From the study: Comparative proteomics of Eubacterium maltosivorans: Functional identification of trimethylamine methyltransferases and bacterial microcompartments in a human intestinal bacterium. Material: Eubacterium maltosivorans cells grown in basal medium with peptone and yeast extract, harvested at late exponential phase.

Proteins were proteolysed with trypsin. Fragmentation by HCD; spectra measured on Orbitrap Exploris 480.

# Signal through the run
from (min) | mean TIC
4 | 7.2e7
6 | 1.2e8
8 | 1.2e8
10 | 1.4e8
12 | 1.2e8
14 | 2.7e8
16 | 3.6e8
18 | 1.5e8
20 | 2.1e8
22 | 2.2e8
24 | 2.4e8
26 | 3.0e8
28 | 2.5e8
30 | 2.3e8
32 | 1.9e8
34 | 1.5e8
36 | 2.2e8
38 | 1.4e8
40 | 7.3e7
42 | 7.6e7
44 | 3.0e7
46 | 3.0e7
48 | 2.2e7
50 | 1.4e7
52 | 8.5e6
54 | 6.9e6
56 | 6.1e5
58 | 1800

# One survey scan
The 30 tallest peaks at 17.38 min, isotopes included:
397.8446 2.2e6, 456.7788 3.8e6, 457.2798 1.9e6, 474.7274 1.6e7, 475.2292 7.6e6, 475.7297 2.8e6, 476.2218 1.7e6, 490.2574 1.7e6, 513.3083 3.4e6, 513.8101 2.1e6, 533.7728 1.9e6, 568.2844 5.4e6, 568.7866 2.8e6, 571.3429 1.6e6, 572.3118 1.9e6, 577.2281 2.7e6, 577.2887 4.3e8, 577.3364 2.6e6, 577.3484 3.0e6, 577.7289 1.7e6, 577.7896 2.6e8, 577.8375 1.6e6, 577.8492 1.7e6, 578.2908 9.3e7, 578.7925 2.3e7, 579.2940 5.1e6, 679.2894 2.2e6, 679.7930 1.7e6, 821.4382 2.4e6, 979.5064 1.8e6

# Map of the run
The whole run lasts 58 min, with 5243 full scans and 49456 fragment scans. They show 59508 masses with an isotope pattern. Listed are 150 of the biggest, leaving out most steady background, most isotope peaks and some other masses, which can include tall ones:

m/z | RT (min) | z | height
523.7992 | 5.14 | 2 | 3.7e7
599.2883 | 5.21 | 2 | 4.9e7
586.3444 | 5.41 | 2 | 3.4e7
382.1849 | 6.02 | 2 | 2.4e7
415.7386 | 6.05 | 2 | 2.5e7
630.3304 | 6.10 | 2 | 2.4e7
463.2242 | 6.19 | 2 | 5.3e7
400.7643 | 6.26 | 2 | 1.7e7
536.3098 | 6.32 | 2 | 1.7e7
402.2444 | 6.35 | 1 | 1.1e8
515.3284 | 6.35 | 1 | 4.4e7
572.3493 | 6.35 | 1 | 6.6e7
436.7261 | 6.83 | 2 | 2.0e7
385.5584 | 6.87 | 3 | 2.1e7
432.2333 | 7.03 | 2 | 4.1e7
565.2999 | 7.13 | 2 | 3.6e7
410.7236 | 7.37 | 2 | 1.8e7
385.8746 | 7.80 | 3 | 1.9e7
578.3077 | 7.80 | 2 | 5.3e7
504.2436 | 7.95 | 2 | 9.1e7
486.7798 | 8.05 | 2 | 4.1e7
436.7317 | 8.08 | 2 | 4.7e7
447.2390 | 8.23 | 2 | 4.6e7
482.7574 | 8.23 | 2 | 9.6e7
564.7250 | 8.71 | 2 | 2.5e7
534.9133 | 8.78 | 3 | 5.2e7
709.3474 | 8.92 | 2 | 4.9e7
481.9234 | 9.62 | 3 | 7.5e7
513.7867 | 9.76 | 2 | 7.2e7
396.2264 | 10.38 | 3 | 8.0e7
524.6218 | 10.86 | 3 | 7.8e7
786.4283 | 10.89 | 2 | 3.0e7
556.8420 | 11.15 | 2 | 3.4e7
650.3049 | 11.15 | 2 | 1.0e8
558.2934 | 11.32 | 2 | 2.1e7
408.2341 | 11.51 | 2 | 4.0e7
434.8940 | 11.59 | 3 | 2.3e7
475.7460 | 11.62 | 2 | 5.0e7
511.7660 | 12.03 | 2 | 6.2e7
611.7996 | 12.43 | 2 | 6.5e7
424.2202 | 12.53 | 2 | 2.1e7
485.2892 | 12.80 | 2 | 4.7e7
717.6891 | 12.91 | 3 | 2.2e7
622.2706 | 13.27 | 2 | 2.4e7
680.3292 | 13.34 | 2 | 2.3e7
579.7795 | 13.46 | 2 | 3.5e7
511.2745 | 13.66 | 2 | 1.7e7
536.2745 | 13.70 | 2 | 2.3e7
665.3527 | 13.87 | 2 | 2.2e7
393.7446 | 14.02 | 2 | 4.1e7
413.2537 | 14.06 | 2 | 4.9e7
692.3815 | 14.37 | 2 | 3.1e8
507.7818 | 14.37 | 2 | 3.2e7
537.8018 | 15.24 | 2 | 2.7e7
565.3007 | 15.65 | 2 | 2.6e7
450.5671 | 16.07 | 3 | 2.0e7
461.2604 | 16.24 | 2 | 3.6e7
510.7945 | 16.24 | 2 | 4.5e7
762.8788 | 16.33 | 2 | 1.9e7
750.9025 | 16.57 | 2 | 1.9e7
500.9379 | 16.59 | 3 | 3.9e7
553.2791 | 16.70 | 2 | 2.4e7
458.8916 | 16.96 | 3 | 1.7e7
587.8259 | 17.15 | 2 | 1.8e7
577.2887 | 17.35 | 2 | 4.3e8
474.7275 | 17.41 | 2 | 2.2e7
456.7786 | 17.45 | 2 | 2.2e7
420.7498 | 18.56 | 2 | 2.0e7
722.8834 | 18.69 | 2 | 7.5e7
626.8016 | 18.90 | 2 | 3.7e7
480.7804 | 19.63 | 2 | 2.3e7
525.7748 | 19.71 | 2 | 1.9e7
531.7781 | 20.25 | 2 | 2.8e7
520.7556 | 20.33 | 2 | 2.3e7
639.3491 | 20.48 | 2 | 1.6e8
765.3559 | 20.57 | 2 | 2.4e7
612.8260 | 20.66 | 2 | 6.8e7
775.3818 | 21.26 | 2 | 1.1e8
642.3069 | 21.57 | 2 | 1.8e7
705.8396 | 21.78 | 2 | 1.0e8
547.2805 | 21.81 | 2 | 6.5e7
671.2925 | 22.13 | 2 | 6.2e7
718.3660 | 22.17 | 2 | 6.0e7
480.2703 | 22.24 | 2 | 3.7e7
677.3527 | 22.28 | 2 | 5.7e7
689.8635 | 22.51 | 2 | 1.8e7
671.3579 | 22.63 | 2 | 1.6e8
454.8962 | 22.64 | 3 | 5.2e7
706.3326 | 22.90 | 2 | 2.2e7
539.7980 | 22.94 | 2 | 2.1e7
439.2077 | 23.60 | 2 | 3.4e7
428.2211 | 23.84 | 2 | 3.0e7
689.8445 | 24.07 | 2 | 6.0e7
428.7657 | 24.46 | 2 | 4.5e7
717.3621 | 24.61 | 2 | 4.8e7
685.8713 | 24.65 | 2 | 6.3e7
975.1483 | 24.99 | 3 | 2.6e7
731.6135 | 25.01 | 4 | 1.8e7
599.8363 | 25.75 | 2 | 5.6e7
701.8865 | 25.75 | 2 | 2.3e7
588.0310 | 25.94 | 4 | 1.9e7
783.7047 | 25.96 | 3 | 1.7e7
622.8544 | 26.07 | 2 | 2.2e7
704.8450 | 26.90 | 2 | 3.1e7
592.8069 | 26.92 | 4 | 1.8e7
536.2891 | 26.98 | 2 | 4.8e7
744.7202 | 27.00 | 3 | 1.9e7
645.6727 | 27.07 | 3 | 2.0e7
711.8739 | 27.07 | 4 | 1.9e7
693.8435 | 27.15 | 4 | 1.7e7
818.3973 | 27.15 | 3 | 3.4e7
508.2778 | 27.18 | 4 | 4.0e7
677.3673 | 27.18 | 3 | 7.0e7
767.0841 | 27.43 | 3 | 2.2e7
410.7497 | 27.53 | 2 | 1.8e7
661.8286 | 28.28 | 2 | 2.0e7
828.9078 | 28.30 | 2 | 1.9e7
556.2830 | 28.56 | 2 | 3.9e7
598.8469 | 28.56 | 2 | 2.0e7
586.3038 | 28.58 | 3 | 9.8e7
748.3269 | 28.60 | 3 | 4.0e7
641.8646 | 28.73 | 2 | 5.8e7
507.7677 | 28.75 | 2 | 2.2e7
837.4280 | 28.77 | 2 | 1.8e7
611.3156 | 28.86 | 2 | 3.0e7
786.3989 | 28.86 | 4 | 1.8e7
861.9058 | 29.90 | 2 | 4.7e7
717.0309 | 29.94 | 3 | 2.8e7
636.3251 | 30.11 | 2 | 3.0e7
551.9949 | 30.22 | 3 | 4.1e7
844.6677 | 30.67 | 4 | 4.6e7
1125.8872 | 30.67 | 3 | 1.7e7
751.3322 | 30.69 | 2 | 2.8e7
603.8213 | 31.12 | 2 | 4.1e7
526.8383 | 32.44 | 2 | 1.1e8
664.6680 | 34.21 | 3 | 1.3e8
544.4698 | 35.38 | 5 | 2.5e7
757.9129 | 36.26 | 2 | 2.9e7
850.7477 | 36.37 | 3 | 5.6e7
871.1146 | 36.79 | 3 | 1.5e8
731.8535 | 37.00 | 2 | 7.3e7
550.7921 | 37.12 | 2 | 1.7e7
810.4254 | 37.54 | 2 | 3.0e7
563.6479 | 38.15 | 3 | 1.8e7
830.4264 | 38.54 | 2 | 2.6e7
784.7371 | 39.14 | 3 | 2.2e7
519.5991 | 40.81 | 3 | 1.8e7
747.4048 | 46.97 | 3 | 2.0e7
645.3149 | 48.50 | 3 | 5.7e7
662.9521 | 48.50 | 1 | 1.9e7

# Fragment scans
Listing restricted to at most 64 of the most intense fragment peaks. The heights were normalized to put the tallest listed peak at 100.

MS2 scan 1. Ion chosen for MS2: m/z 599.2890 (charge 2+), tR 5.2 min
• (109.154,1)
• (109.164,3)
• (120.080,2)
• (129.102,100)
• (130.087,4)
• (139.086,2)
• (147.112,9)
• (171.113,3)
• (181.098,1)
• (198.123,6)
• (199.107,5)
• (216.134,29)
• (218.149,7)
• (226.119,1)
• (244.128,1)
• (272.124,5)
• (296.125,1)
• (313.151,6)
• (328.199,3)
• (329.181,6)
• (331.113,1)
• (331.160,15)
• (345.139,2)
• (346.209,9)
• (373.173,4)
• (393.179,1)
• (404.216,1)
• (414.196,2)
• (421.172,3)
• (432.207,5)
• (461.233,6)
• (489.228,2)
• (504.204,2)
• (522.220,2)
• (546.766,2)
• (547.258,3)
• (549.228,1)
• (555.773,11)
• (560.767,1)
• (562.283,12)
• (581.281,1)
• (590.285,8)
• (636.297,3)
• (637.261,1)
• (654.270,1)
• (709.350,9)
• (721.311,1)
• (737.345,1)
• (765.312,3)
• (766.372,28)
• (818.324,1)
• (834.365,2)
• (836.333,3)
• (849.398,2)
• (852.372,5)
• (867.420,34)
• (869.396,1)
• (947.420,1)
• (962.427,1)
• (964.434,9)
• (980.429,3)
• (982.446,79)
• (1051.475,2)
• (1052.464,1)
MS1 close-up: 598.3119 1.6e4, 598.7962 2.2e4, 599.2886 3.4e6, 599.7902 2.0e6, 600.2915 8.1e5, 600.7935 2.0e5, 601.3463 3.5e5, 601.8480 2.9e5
Peak labels: 147.11: y1, 218.15: y2, 346.21: y3, 461.23: y4, 562.28: y5, 709.35: y6, 766.37: y7, 867.42: y8, 982.45: y9, 555.77: y10++, 216.13: b2, 331.16: b3, 432.21: b4, 489.23: b5, 636.30: b6, 737.35: b7, 852.37: b8, 980.43: b9, 1051.48: b10, 129.10: y1-H2O, 130.09: y1-NH3, 328.20: y3-H2O, 329.18: y3-NH3, 964.43: y9-H2O, 546.77: y10-H2O++, 547.26: y10-NH3++, 198.12: b2-H2O, 199.11: b2-NH3, 313.15: b3-H2O, 414.20: b4-H2O, 834.37: b8-H2O, 962.43: b9-H2O, 404.22: a4, 590.29: prec-H2O++, 244.13: int KD, 345.14: int TDQ, 421.17: int DTGF, 120.08: imm. F
Peptide: SKDTGFTDQAK
Match probability: 0.99
Alternative assignments: none close

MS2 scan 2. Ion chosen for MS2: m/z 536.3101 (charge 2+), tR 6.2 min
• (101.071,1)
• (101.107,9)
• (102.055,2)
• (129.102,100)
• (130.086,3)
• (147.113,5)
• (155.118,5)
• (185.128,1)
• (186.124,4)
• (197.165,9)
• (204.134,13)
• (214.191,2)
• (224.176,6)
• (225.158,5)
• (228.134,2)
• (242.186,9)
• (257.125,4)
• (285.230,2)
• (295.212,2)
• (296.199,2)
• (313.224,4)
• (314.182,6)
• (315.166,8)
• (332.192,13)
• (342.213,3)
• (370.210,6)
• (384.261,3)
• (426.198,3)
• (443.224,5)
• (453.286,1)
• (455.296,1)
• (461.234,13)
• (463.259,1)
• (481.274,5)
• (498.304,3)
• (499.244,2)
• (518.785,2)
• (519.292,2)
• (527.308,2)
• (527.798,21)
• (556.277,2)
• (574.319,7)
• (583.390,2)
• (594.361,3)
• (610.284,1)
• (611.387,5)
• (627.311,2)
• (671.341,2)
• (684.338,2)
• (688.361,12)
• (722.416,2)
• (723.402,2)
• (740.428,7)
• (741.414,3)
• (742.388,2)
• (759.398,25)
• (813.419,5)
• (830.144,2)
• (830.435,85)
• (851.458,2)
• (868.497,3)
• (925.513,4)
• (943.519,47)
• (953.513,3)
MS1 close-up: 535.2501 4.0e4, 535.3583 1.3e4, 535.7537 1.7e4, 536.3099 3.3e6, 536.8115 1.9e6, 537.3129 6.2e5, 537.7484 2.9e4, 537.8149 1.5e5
Peak labels: 147.11: y1, 204.13: y2, 332.19: y3, 461.23: y4, 574.32: y5, 688.36: y6, 759.40: y7, 830.44: y8, 943.52: y9, 242.19: b2, 313.22: b3, 384.26: b4, 498.30: b5, 611.39: b6, 740.43: b7, 925.51: b9, 463.26: b9++, 129.10: y1-H2O, 130.09: y1-NH3, 186.12: y2-H2O, 314.18: y3-H2O, 315.17: y3-NH3, 443.22: y4-H2O, 671.34: y6-NH3, 224.18: b2-H2O, 225.16: b2-NH3, 295.21: b3-H2O, 296.20: b3-NH3, 481.27: b5-NH3, 594.36: b6-NH3, 722.42: b7-H2O, 723.40: b7-NH3, 851.46: b8-NH3, 101.11: a1, 214.19: a2, 285.23: a3, 583.39: a6, 527.31: prec-H2O++, 527.80: prec-NH3++, 185.13: int LA, 228.13: int NI, 257.13: int AAN, 370.21: int LAAN, 101.07: imm. Q, 102.06: imm. E
Peptide: KLAANIEQGK
Match probability: 0.99
Alternative assignments: none close

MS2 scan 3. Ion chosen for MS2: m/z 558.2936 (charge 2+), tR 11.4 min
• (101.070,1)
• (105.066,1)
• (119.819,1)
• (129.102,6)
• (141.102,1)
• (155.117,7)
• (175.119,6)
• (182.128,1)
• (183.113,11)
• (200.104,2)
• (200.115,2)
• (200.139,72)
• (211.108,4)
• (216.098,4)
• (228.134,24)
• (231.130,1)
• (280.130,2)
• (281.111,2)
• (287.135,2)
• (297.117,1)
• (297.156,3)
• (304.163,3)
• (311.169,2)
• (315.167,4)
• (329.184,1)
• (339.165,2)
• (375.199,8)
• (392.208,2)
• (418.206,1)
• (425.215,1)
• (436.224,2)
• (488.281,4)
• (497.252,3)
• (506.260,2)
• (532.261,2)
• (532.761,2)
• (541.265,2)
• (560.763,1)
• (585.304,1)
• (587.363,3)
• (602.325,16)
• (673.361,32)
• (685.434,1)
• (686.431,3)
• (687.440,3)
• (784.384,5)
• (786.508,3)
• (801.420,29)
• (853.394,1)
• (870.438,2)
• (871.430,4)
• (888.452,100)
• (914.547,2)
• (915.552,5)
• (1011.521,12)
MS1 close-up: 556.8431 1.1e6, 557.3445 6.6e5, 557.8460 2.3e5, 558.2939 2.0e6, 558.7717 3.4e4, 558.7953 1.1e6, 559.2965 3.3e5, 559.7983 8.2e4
Peak labels: 175.12: y1, 304.16: y2, 375.20: y3, 488.28: y4, 602.33: y5, 673.36: y6, 801.42: y7, 888.45: y8, 228.13: b2, 315.17: b3, 287.14: y2-NH3, 585.30: y5-NH3, 392.21: y7-H2O++, 870.44: y8-H2O, 871.43: y8-NH3, 211.11: b2-NH3, 297.16: b3-H2O, 425.22: b4-H2O, 200.14: a2, 200.10: int QA, 216.10: int SQ, 311.17: int LSQ-H2O, 329.18: int LSQ, 101.07: imm. Q
Peptide: NLSQANLAER
Match probability: 0.99
Alternative assignments: none close

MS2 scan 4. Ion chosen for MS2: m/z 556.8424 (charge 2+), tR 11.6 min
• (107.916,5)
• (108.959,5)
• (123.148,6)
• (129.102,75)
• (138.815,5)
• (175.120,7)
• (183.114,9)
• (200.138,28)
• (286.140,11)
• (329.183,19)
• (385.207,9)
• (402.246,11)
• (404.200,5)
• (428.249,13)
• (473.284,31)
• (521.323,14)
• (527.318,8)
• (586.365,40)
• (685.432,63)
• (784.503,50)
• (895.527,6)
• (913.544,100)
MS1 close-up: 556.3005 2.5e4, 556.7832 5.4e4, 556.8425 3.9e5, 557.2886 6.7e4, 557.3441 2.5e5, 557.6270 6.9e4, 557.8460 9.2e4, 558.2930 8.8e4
Peak labels: 175.12: y1, 402.25: y4, 473.28: y5, 586.37: y6, 685.43: y7, 784.50: y8, 913.54: y9, 521.32: y10++, 200.14: b2, 329.18: b3, 428.25: b4, 527.32: b5, 895.53: y9-H2O, 183.11: b2-NH3
Peptide: AKEVVLAGAVR
Match probability: 0.99
Alternative assignments: none close

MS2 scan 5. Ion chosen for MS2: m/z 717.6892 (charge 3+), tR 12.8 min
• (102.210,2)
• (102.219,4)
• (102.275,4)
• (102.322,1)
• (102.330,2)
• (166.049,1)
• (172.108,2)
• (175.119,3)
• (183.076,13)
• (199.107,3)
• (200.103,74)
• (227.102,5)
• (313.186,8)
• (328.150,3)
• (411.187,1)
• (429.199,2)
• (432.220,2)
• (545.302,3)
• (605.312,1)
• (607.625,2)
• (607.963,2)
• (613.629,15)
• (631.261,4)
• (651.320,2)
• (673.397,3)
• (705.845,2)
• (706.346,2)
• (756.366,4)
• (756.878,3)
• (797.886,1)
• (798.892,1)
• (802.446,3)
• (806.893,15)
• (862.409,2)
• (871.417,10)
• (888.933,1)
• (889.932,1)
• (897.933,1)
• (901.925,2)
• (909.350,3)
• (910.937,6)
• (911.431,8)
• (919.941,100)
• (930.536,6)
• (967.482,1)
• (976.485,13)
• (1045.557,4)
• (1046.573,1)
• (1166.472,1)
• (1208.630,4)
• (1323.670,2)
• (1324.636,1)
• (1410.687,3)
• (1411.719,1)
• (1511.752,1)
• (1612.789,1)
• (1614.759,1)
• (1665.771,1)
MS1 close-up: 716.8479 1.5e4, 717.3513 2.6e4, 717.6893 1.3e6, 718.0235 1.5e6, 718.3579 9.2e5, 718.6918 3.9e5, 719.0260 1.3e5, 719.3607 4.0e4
Peak labels: 175.12: y1, 432.22: y3, 545.30: y4, 673.40: y5, 802.45: y6, 930.54: y7, 1045.56: y8, 1208.63: y9, 1323.67: y10, 1410.69: y11, 705.85: y11++, 1511.75: y12, 756.37: y12++, 1612.79: y13, 806.89: y13++, 871.42: y14++, 919.94: y15++, 613.63: y15+++, 976.49: y16++, 651.32: y16+++, 200.10: b2, 313.19: b3, 797.89: y13-H2O++, 862.41: y14-H2O++, 910.94: y15-H2O++, 911.43: y15-NH3++, 967.48: y16-H2O++, 183.08: b2-NH3, 172.11: a2, 199.11: int PE-CO, 227.10: int PE, 328.15: int PET, 429.20: int PETT, 706.35: y11++ isotope
Peptide: AQIPETTSDYDKEKLQER
Match probability: 0.99
Alternative assignments: none close

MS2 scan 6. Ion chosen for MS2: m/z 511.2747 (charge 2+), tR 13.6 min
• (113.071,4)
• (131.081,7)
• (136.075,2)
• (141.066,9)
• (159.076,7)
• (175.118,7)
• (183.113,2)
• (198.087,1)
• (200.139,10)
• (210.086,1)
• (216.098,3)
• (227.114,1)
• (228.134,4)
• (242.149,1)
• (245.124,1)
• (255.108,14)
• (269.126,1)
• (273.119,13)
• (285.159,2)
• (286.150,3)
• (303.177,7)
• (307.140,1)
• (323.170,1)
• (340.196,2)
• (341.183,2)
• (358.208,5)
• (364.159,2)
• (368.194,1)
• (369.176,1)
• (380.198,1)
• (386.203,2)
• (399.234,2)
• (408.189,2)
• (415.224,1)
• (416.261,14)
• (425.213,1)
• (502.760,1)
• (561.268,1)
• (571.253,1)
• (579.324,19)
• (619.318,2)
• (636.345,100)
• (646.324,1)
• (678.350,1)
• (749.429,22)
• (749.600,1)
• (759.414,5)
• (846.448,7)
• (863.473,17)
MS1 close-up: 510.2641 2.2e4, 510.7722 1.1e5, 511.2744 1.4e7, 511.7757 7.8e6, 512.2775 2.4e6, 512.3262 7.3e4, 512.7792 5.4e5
Peak labels: 175.12: y1, 303.18: y2, 416.26: y3, 579.32: y4, 636.35: y5, 749.43: y6, 863.47: y7, 159.08: b2, 273.12: b3, 386.20: b4, 286.15: y2-NH3, 399.23: y3-NH3, 619.32: y5-NH3, 846.45: y7-NH3, 141.07: b2-H2O, 255.11: b3-H2O, 368.19: b4-H2O, 369.18: b4-NH3, 425.21: b5-H2O, 131.08: a2, 245.12: a3, 358.21: a4, 502.76: prec-NH3++, 198.09: int TN-H2O, 200.14: int NL-CO, 216.10: int TN, 228.13: int NL, 242.15: int IQ, 136.08: imm. Y
Peptide: GTNLGYIQR
Match probability: 0.99
Alternative assignments: none close

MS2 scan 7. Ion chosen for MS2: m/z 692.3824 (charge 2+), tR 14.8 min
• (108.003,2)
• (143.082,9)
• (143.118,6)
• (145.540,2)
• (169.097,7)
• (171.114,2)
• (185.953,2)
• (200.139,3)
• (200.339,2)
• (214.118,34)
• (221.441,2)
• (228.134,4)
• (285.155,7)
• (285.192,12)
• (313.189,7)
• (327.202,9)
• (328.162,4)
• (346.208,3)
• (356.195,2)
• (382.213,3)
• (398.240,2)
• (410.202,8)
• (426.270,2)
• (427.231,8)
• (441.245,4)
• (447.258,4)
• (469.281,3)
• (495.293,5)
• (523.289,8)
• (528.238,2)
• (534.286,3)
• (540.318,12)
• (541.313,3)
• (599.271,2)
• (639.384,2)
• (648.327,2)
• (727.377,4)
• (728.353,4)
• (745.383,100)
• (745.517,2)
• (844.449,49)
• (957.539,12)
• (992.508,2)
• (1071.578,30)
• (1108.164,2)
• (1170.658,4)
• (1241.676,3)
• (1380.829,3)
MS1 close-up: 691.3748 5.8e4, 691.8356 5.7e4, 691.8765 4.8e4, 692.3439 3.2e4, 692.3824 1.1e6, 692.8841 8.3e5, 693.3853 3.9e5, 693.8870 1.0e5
Peak labels: 346.21: y4, 447.26: y5, 534.29: y6, 648.33: y7, 745.38: y8, 844.45: y9, 957.54: y10, 1071.58: y11, 1170.66: y12, 1241.68: y13, 143.08: b2, 214.12: b3, 313.19: b4, 427.23: b5, 540.32: b6, 639.38: b7, 200.14: y2-H2O, 727.38: y8-H2O, 728.35: y8-NH3, 410.20: b5-NH3, 523.29: b6-NH3, 285.19: a4, 143.12: int AV-CO, 171.11: int AV, 228.13: int NI, 285.16: int AVN, 327.20: int VNI, 356.20: int AAVN, 398.24: int AVNI, 426.27: int VNIV, 528.24: int PNSTGA
Peptide: AAAVNIVPNSTGAAK
Match probability: 0.99
Alternative assignments: none close

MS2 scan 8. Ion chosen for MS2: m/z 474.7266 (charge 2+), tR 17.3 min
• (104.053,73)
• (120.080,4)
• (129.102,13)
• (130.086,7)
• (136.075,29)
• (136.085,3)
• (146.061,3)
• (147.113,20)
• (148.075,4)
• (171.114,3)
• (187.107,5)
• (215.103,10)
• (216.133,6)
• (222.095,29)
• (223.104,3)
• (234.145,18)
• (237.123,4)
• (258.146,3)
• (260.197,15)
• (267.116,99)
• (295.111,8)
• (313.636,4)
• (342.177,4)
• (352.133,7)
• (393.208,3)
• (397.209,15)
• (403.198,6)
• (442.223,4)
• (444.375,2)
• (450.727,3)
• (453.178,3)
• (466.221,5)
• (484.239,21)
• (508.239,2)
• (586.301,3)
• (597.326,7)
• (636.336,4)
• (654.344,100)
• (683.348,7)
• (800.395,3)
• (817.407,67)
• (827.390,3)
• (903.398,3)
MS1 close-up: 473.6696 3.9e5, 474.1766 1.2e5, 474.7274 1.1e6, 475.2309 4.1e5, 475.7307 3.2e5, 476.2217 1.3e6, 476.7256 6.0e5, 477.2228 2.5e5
Peak labels: 147.11: y1, 234.15: y2, 397.21: y3, 484.24: y4, 597.33: y5, 654.34: y6, 817.41: y7, 295.11: b2, 352.13: b3, 129.10: y1-H2O, 130.09: y1-NH3, 216.13: y2-H2O, 636.34: y6-H2O, 267.12: a2, 171.11: int GL, 258.15: int GLS, 104.05: imm. M, 136.08: imm. Y
Peptide: MYGLSYSK
Match probability: 0.99
Alternative assignments: none close

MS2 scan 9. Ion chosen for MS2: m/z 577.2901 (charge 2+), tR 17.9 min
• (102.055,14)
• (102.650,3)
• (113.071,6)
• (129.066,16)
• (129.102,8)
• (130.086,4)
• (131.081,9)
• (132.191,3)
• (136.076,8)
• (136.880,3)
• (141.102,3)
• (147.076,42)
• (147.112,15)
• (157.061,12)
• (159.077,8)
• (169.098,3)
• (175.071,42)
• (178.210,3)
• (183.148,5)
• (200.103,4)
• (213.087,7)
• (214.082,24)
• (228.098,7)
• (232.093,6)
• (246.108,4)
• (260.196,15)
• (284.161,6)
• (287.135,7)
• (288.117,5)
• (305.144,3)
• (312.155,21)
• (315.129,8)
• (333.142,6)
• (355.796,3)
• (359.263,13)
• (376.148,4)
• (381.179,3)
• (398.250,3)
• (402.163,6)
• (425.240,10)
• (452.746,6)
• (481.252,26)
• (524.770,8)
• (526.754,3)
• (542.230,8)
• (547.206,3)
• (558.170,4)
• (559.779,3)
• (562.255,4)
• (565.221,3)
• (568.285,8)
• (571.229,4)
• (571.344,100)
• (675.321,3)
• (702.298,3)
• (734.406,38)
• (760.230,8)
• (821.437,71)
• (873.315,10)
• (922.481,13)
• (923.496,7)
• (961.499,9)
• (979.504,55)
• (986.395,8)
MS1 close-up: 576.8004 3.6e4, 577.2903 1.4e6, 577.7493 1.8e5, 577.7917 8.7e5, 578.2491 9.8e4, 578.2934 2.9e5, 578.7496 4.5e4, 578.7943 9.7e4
Peak labels: 147.11: y1, 260.20: y2, 359.26: y3, 571.34: y5, 734.41: y6, 821.44: y7, 922.48: y8, 979.50: y9, 175.07: b2, 232.09: b3, 333.14: b4, 129.10: y1-H2O, 130.09: y1-NH3, 452.75: y8-H2O++, 961.50: y9-H2O, 481.25: y9-H2O++, 524.77: y10-H2O++, 157.06: b2-H2O, 214.08: b3-H2O, 315.13: b4-H2O, 402.16: b5-H2O, 565.22: b6-H2O, 147.08: a2, 305.14: a4, 568.29: prec-H2O++, 131.08: int GT-CO, 159.08: int GT, 213.09: int PD, 228.10: int SGT-H2O, 246.11: int SGT, 312.16: int PDV, 376.15: int YPD, 425.24: int PDVL, 136.08: imm. Y
Peptide: SSGTSYPDVLK
Match probability: 0.99
Alternative assignments: none close

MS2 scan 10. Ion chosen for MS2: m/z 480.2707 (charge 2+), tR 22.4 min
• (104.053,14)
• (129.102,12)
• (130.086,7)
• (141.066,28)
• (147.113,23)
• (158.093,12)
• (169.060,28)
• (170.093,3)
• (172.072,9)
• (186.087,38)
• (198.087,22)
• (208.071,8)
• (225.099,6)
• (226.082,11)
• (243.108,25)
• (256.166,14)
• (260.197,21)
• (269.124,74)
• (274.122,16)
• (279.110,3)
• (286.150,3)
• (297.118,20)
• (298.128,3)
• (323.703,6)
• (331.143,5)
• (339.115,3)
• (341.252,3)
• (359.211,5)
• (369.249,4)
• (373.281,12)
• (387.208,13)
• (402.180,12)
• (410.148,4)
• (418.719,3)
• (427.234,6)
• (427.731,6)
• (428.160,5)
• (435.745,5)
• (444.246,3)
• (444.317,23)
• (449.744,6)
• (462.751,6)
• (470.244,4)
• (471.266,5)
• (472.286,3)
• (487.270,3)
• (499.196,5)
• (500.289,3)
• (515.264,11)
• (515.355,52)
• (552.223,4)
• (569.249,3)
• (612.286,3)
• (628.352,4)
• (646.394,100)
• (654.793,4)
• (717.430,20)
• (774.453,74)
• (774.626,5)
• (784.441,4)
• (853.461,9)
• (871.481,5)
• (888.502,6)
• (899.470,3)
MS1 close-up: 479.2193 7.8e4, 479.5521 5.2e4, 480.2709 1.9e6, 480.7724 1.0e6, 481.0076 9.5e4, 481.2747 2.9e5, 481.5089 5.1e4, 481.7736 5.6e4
Peak labels: 147.11: y1, 260.20: y2, 373.28: y3, 444.32: y4, 515.36: y5, 646.39: y6, 323.70: y6++, 717.43: y7, 774.45: y8, 888.50: y9, 186.09: b2, 243.11: b3, 129.10: y1-H2O, 130.09: y1-NH3, 169.06: b2-NH3, 225.10: b3-H2O, 226.08: b3-NH3, 297.12: b4-NH3, 428.16: b5-NH3, 499.20: b6-NH3, 569.25: b7-H2O, 158.09: a2, 471.27: prec-H2O++, 172.07: int NG, 256.17: int AAL, 274.12: int AMA, 331.14: int GAMA, 369.25: int AALL, 387.21: int MAAL, 104.05: imm. M
Peptide: ANGAMAALLK
Match probability: 0.99
Alternative assignments: none close

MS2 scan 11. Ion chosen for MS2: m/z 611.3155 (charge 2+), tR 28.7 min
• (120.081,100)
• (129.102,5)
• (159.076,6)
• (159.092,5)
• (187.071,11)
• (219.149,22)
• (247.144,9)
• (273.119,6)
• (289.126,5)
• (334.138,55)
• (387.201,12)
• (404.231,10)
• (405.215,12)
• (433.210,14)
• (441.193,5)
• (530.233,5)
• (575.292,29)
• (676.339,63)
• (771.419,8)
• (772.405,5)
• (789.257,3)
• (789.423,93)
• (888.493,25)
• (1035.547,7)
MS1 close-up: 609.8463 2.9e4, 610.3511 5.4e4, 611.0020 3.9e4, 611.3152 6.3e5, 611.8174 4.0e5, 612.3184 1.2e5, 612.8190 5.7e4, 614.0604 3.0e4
Peak labels: 404.23: y3, 575.29: y5, 676.34: y6, 789.42: y7, 888.49: y8, 1035.55: y9, 187.07: b2, 334.14: b3, 433.21: b4, 129.10: y1-H2O, 387.20: y3-NH3, 771.42: y7-H2O, 772.41: y7-NH3, 159.08: a2, 405.22: a4, 219.15: int FV-CO, 247.14: int FV, 273.12: int TGN, 120.08: imm. F, 159.09: imm. W
Peptide: ADFVLTGNWAK
Match probability: 0.99
Alternative assignments: none close

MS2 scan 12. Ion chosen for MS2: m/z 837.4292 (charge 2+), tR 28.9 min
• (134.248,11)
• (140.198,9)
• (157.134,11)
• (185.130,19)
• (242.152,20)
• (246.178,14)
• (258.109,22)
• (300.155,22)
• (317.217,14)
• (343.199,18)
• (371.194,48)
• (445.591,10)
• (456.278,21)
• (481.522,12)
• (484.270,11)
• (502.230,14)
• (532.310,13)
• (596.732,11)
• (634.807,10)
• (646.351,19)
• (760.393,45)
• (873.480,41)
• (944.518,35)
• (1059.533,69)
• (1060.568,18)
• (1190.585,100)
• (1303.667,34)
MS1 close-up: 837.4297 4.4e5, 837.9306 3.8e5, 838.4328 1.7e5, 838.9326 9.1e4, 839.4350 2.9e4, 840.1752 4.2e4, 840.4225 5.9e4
Peak labels: 246.18: y2, 317.22: y3, 532.31: y6, 646.35: y7, 760.39: y8, 873.48: y9, 944.52: y10, 1059.53: y11, 1190.59: y12, 1303.67: y13, 185.13: b2, 242.15: b3, 371.19: b4, 484.27: b5, 157.13: a2, 343.20: a4, 258.11: int AGE, 300.16: int GEI
Peptide: LAGEIMDALNNSGAAVK
Match probability: 0.99
Alternative assignments: none close

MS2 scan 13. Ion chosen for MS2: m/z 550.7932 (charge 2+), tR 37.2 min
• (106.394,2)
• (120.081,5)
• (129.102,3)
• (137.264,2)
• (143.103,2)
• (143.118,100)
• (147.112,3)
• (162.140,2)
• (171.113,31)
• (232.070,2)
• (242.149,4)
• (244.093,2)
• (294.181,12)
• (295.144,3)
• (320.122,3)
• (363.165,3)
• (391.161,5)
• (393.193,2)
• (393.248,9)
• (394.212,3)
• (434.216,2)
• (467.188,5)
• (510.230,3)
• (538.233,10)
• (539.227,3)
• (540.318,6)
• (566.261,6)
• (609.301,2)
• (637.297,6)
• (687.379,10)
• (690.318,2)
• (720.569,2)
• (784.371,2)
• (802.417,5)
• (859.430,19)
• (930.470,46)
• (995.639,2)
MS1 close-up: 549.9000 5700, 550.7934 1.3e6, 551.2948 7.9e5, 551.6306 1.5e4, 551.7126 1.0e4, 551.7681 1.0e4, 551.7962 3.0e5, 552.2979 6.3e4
Peak labels: 147.11: y1, 294.18: y2, 393.25: y3, 540.32: y4, 687.38: y5, 802.42: y6, 859.43: y7, 930.47: y8, 171.11: b2, 242.15: b3, 129.10: y1-H2O, 393.19: y6-NH3++, 690.32: b7-H2O, 143.12: a2, 244.09: int AGD, 295.14: int FF, 320.12: int GDF, 391.16: int AGDF, 394.21: int FFV, 467.19: int GDFF, 120.08: imm. F
Peptide: GIAGDFFVFK
Match probability: 0.99
Alternative assignments: none close

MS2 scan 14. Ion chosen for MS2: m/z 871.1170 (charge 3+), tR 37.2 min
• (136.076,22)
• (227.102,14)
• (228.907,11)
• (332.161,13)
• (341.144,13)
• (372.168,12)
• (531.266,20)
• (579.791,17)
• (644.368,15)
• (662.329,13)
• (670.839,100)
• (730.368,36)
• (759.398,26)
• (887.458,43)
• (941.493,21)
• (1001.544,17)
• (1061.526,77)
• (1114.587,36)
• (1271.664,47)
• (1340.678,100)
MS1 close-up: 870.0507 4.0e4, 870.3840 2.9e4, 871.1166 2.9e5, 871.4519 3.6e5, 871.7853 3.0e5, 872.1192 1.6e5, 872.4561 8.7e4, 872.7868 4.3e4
Peak labels: 644.37: y5, 759.40: y6, 887.46: y7, 1114.59: y9, 1340.68: y11, 670.84: y11++, 941.49: y16++, 730.37: b6, 1061.53: b9, 531.27: b9++, 579.79: b10++, 1271.66: b11, 662.33: y11-NH3++, 227.10: int PE, 332.16: int PAY, 341.14: int PEN, 372.17: int GWQ, 136.08: imm. Y
Peptide: MKGWQVPAYPLPENLQDDIIQR
Match probability: 0.90
Alternative assignments: none close

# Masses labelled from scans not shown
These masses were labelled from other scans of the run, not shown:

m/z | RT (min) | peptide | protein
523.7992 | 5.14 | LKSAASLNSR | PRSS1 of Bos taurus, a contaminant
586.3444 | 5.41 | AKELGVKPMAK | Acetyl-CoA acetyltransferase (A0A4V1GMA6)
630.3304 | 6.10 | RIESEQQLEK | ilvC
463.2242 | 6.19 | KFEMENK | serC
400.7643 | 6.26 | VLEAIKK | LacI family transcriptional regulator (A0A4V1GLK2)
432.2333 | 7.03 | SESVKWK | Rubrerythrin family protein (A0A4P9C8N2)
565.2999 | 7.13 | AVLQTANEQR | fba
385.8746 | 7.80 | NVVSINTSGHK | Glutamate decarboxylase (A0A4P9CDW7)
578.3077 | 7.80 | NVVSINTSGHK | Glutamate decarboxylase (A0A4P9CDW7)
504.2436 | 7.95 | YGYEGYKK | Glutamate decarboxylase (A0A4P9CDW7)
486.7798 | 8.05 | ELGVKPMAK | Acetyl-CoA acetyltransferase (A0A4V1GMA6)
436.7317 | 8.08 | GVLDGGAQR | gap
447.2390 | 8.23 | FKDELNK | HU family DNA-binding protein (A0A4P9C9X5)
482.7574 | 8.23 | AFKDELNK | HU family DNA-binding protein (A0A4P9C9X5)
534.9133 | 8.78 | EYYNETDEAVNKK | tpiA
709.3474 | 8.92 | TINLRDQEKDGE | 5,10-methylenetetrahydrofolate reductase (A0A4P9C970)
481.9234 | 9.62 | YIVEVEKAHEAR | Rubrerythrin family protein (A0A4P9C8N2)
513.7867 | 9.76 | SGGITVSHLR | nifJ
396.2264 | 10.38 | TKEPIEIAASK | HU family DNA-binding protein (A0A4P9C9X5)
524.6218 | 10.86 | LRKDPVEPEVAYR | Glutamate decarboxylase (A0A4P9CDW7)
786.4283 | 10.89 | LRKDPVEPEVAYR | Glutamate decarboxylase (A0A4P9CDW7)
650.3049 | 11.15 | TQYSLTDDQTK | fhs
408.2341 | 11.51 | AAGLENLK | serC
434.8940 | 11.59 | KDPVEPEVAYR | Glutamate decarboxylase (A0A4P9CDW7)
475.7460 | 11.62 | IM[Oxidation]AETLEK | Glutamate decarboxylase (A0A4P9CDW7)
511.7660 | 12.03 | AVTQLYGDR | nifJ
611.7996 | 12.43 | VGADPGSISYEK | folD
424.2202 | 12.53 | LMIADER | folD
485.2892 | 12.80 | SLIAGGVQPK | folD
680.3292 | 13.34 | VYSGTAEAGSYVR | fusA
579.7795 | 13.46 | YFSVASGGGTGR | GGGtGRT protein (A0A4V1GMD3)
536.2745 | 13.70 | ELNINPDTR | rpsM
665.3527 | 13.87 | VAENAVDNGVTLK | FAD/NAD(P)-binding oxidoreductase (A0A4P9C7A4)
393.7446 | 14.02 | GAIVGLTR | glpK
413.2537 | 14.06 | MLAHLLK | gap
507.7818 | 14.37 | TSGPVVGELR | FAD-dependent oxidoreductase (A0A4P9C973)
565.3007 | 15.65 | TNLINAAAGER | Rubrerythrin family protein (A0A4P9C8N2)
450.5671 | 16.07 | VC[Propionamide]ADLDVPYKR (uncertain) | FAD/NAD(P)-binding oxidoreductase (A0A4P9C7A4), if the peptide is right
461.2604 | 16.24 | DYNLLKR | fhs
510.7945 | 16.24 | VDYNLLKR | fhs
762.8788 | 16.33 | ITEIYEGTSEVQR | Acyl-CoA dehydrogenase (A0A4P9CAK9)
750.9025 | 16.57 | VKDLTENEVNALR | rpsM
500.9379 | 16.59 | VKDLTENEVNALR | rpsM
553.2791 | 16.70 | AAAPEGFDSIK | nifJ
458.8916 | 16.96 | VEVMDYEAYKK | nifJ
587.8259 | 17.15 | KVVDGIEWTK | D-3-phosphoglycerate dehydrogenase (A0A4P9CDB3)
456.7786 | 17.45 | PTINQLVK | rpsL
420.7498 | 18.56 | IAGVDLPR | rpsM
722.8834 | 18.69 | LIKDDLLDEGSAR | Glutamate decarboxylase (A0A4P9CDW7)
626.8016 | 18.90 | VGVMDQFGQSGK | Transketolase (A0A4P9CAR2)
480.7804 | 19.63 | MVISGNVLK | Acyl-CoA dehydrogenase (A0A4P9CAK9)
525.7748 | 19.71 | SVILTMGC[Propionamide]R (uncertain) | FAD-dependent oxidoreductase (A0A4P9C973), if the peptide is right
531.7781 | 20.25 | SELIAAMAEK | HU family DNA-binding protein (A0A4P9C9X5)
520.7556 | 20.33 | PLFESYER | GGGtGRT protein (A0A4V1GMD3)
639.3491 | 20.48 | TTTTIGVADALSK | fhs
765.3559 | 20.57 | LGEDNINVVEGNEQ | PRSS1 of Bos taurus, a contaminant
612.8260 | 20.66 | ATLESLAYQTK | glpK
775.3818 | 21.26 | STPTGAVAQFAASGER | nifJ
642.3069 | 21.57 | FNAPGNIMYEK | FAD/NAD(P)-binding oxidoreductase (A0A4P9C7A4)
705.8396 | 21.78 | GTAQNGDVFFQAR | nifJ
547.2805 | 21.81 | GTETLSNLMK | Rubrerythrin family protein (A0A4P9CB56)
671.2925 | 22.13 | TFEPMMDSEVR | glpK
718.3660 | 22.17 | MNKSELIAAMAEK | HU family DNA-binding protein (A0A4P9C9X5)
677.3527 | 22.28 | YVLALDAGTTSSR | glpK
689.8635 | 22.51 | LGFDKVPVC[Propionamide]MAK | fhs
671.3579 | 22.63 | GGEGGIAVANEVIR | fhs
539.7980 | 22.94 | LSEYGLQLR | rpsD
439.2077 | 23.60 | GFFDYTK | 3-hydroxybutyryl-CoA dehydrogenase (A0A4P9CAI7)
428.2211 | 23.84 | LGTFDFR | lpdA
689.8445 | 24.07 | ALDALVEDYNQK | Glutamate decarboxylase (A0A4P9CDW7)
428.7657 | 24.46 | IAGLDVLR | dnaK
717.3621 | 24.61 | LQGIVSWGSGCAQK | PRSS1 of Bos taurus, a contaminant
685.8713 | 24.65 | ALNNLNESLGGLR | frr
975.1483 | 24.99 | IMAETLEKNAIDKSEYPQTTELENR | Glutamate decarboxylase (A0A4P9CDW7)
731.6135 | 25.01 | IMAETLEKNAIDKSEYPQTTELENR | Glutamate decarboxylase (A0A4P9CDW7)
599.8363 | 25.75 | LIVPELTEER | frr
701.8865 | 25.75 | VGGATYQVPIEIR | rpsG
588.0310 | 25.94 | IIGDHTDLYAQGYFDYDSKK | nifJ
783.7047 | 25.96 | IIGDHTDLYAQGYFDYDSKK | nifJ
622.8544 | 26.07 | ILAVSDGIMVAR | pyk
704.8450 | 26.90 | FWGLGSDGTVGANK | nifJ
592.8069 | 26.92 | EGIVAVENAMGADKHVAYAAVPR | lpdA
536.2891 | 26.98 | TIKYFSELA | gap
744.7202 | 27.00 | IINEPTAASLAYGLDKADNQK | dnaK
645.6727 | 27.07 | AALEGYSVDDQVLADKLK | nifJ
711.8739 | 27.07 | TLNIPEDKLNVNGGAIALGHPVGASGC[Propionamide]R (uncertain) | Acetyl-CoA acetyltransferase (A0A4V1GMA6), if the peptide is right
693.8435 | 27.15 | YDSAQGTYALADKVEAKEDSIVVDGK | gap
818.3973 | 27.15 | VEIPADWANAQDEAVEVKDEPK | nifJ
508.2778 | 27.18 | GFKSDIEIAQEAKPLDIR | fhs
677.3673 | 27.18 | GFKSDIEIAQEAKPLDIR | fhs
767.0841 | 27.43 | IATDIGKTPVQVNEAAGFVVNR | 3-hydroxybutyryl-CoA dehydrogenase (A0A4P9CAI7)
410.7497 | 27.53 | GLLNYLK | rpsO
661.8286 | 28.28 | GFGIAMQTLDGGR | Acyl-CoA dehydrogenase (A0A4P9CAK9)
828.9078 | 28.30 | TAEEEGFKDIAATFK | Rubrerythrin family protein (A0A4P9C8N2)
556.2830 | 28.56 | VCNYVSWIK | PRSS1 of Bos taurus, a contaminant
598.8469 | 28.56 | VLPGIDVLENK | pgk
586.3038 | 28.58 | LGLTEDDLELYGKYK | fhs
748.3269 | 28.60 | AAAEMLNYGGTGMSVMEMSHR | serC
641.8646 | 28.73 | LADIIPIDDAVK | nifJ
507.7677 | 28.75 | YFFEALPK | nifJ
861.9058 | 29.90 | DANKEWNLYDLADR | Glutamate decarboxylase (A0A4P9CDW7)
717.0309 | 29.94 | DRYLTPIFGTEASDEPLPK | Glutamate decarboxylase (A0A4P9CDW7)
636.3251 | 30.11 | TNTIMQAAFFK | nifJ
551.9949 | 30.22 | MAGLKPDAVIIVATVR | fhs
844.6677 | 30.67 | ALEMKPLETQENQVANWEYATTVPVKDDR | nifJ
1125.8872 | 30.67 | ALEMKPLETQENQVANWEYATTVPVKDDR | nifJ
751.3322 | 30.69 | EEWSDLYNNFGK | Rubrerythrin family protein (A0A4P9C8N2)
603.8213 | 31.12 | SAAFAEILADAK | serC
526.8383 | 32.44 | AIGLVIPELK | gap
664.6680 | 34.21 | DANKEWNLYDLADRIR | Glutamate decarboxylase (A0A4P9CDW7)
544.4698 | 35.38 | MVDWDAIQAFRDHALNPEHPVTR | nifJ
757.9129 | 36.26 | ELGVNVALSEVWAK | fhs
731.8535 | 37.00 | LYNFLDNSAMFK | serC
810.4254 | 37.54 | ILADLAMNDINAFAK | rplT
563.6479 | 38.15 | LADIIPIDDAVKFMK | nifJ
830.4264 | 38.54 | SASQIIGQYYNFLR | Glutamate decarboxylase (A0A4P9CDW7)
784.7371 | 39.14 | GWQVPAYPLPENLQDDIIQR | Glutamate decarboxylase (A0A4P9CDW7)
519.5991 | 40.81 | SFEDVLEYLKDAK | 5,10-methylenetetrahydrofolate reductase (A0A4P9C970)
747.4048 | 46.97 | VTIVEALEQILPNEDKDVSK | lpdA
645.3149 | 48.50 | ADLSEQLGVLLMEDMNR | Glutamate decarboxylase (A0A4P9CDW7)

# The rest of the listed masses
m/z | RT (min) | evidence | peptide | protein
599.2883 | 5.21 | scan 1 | SKDTGFTDQAK | CsbD family protein (A0A4P9C4G3)
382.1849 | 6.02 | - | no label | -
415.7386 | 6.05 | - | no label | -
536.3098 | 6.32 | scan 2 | KLAANIEQGK | Rubrerythrin family protein (A0A4P9CB56)
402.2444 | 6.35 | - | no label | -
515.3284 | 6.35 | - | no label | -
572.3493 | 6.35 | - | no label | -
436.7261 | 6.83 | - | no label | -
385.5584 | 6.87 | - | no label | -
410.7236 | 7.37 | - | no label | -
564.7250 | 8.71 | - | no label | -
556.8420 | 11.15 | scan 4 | AKEVVLAGAVR | Acetyl-CoA acetyltransferase (A0A4V1GMA6)
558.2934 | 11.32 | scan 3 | NLSQANLAER | XRE family transcriptional regulator (A0A4P9C5X8)
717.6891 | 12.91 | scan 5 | AQIPETTSDYDKEKLQER | groL
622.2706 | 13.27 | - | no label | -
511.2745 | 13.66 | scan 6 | GTNLGYIQR | pfkA
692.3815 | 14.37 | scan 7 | AAAVNIVPNSTGAAK | gap
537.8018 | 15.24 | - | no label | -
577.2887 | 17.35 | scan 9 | SSGTSYPDVLK | PRSS1 of Bos taurus, a contaminant
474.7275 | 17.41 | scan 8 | MYGLSYSK | rplT
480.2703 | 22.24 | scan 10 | ANGAMAALLK | fhs
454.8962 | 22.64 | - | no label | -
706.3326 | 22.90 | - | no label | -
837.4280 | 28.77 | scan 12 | LAGEIMDALNNSGAAVK | rpsG
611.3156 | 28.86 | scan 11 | ADFVLTGNWAK | serC
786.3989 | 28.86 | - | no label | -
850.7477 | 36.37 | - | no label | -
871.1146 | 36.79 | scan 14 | MKGWQVPAYPLPENLQDDIIQR | Glutamate decarboxylase (A0A4P9CDW7)
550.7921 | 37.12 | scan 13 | GIAGDFFVFK | Dihydroxyacetone kinase subunit DhaK (A0A4P9CD33)
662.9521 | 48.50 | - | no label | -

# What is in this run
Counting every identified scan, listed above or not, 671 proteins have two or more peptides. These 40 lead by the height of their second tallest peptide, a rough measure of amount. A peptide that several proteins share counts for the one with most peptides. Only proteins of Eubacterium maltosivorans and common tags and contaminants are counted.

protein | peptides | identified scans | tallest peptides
Formate--tetrahydrofolate ligase (fhs, A0A4P9C900) | 55 | 159 | 1.6e8 1.6e8 1.0e8
Glutamate decarboxylase (CPZ25_017700, A0A4P9CDW7) | 63 | 185 | 1.5e8 1.3e8 9.1e7
Glyceraldehyde-3-phosphate dehydrogenase (gap, A0A4P9CD46) | 25 | 117 | 3.1e8 1.1e8 4.9e7
Pyruvate:ferredoxin oxidoreductase (nifJ, A0A4P9C5U9) | 110 | 315 | 1.1e8 1.0e8 7.2e7
HU family DNA-binding protein (CPZ25_009200, A0A4P9C9X5) | 15 | 50 | 9.6e7 8.0e7 6.0e7
Glycerol kinase (glpK, A0A4P9C9B7) | 39 | 86 | 6.8e7 6.2e7 5.7e7
Ribosome-recycling factor (frr, A0A2A5TA57) | 15 | 22 | 6.3e7 5.6e7 8.5e6
Phosphoserine aminotransferase (serC, A0A4P9CB50) | 35 | 77 | 7.3e7 5.3e7 4.1e7
Serine protease 1 (PRSS1, P00760, Bos taurus), a common contaminant | 21 | 62 | 4.3e8 4.8e7 3.9e7
Bifunctional protein FolD (folD, A0A4P9CB19) | 14 | 34 | 6.5e7 4.7e7 2.1e7
Rubrerythrin family protein (CPZ25_011190, A0A4P9C8N2) | 24 | 57 | 7.5e7 4.1e7 2.8e7
Acetyl-CoA acetyltransferase (CPZ25_015195, A0A4V1GMA6) | 34 | 92 | 4.1e7 3.4e7 3.4e7
GGGtGRT protein (CPZ25_016665, A0A4V1GMD3) | 14 | 25 | 3.5e7 2.3e7 7.4e6
Small ribosomal subunit protein uS13 (rpsM, A0A4P9C8H4) | 12 | 23 | 3.9e7 2.3e7 2.0e7
3-hydroxybutyryl-CoA dehydrogenase (CPZ25_015205, A0A4P9CAI7) | 6 | 26 | 3.4e7 2.2e7 5.5e6
Large ribosomal subunit protein bL20 (rplT, A0A4P9C512) | 5 | 8 | 3.0e7 2.2e7 2.0e6
FAD/NAD(P)-binding oxidoreductase (CPZ25_007855, A0A4P9C7A4) | 27 | 70 | 2.2e7 2.0e7 1.8e7
Acyl-CoA dehydrogenase (CPZ25_015210, A0A4P9CAK9) | 23 | 54 | 2.3e7 2.0e7 1.9e7
Dihydrolipoyl dehydrogenase (lpdA, A0A4P9CBA1) | 22 | 44 | 3.0e7 2.0e7 1.8e7
Chaperone protein DnaK (dnaK, A0A4P9CEY8) | 44 | 78 | 4.5e7 1.9e7 1.7e7
FAD-dependent oxidoreductase (CPZ25_007860, A0A4P9C973) | 22 | 47 | 3.2e7 1.9e7 8.6e6
5,10-methylenetetrahydrofolate reductase (CPZ25_011930, A0A4P9C970) | 23 | 46 | 4.9e7 1.8e7 1.3e7
Small ribosomal subunit protein uS7 (rpsG, A0A4P9C8U5) | 10 | 20 | 2.3e7 1.8e7 1.2e7
Rubrerythrin family protein (CPZ25_016520, A0A4P9CB56) | 15 | 35 | 6.5e7 1.7e7 1.3e7
D-3-phosphoglycerate dehydrogenase (CPZ25_016590, A0A4P9CDB3) | 25 | 50 | 1.8e7 1.6e7 1.5e7
CsbD family protein (CPZ25_002860, A0A4P9C4G3) | 13 | 20 | 4.9e7 1.5e7 8.7e6
Ketol-acid reductoisomerase (NADP(+)) (ilvC, A0A4P9C686) | 17 | 31 | 2.4e7 1.4e7 7.6e6
Small ribosomal subunit protein uS15 (rpsO, A0A4P9C6T0) | 5 | 9 | 1.8e7 1.4e7 3.9e6
Chaperonin GroEL (groL, A0A4P9CBZ7) | 30 | 60 | 2.2e7 1.3e7 1.2e7
Phosphoglycerate kinase (pgk, A0A4V1GMC8) | 22 | 35 | 2.0e7 1.3e7 7.9e6
XRE family transcriptional regulator (CPZ25_014255, A0A4P9CA74) | 8 | 11 | 1.4e7 1.3e7 1.8e6
Elongation factor Tu (tuf, A0A2A5TGZ6) | 21 | 55 | 1.1e7 1.1e7 1.0e7
Transketolase (CPZ25_010840, A0A4P9CAR2) | 22 | 45 | 3.7e7 1.1e7 8.2e6
FAD/NAD(P)-binding oxidoreductase (CPZ25_014625, A0A4P9CA88) | 22 | 39 | 1.5e7 1.1e7 1.0e7
Fructose-1,6-bisphosphate aldolase, class II (fba, A0A4P9CD99) | 18 | 29 | 3.6e7 1.1e7 1.0e7
Keratin, type I cytoskeletal 9 (KRT9, P35527, Homo sapiens), a common contaminant | 18 | 25 | 1.2e7 1.1e7 6.8e6
DUF1015 domain-containing protein (CPZ25_016595, A0A4P9CDU8) | 15 | 20 | 1.2e7 1.1e7 1.0e7
Pyruvate kinase (pyk, A0A4P9C721) | 29 | 57 | 2.2e7 1.0e7 8.0e6
Large ribosomal subunit protein uL2 (rplB, A0A4V1GM18) | 16 | 34 | 1.3e7 1.0e7 7.4e6
Methylenetetrahydrofolate reductase (CPZ25_011925, A0A4P9C984) | 14 | 26 | 1.4e7 1.0e7 9.9e6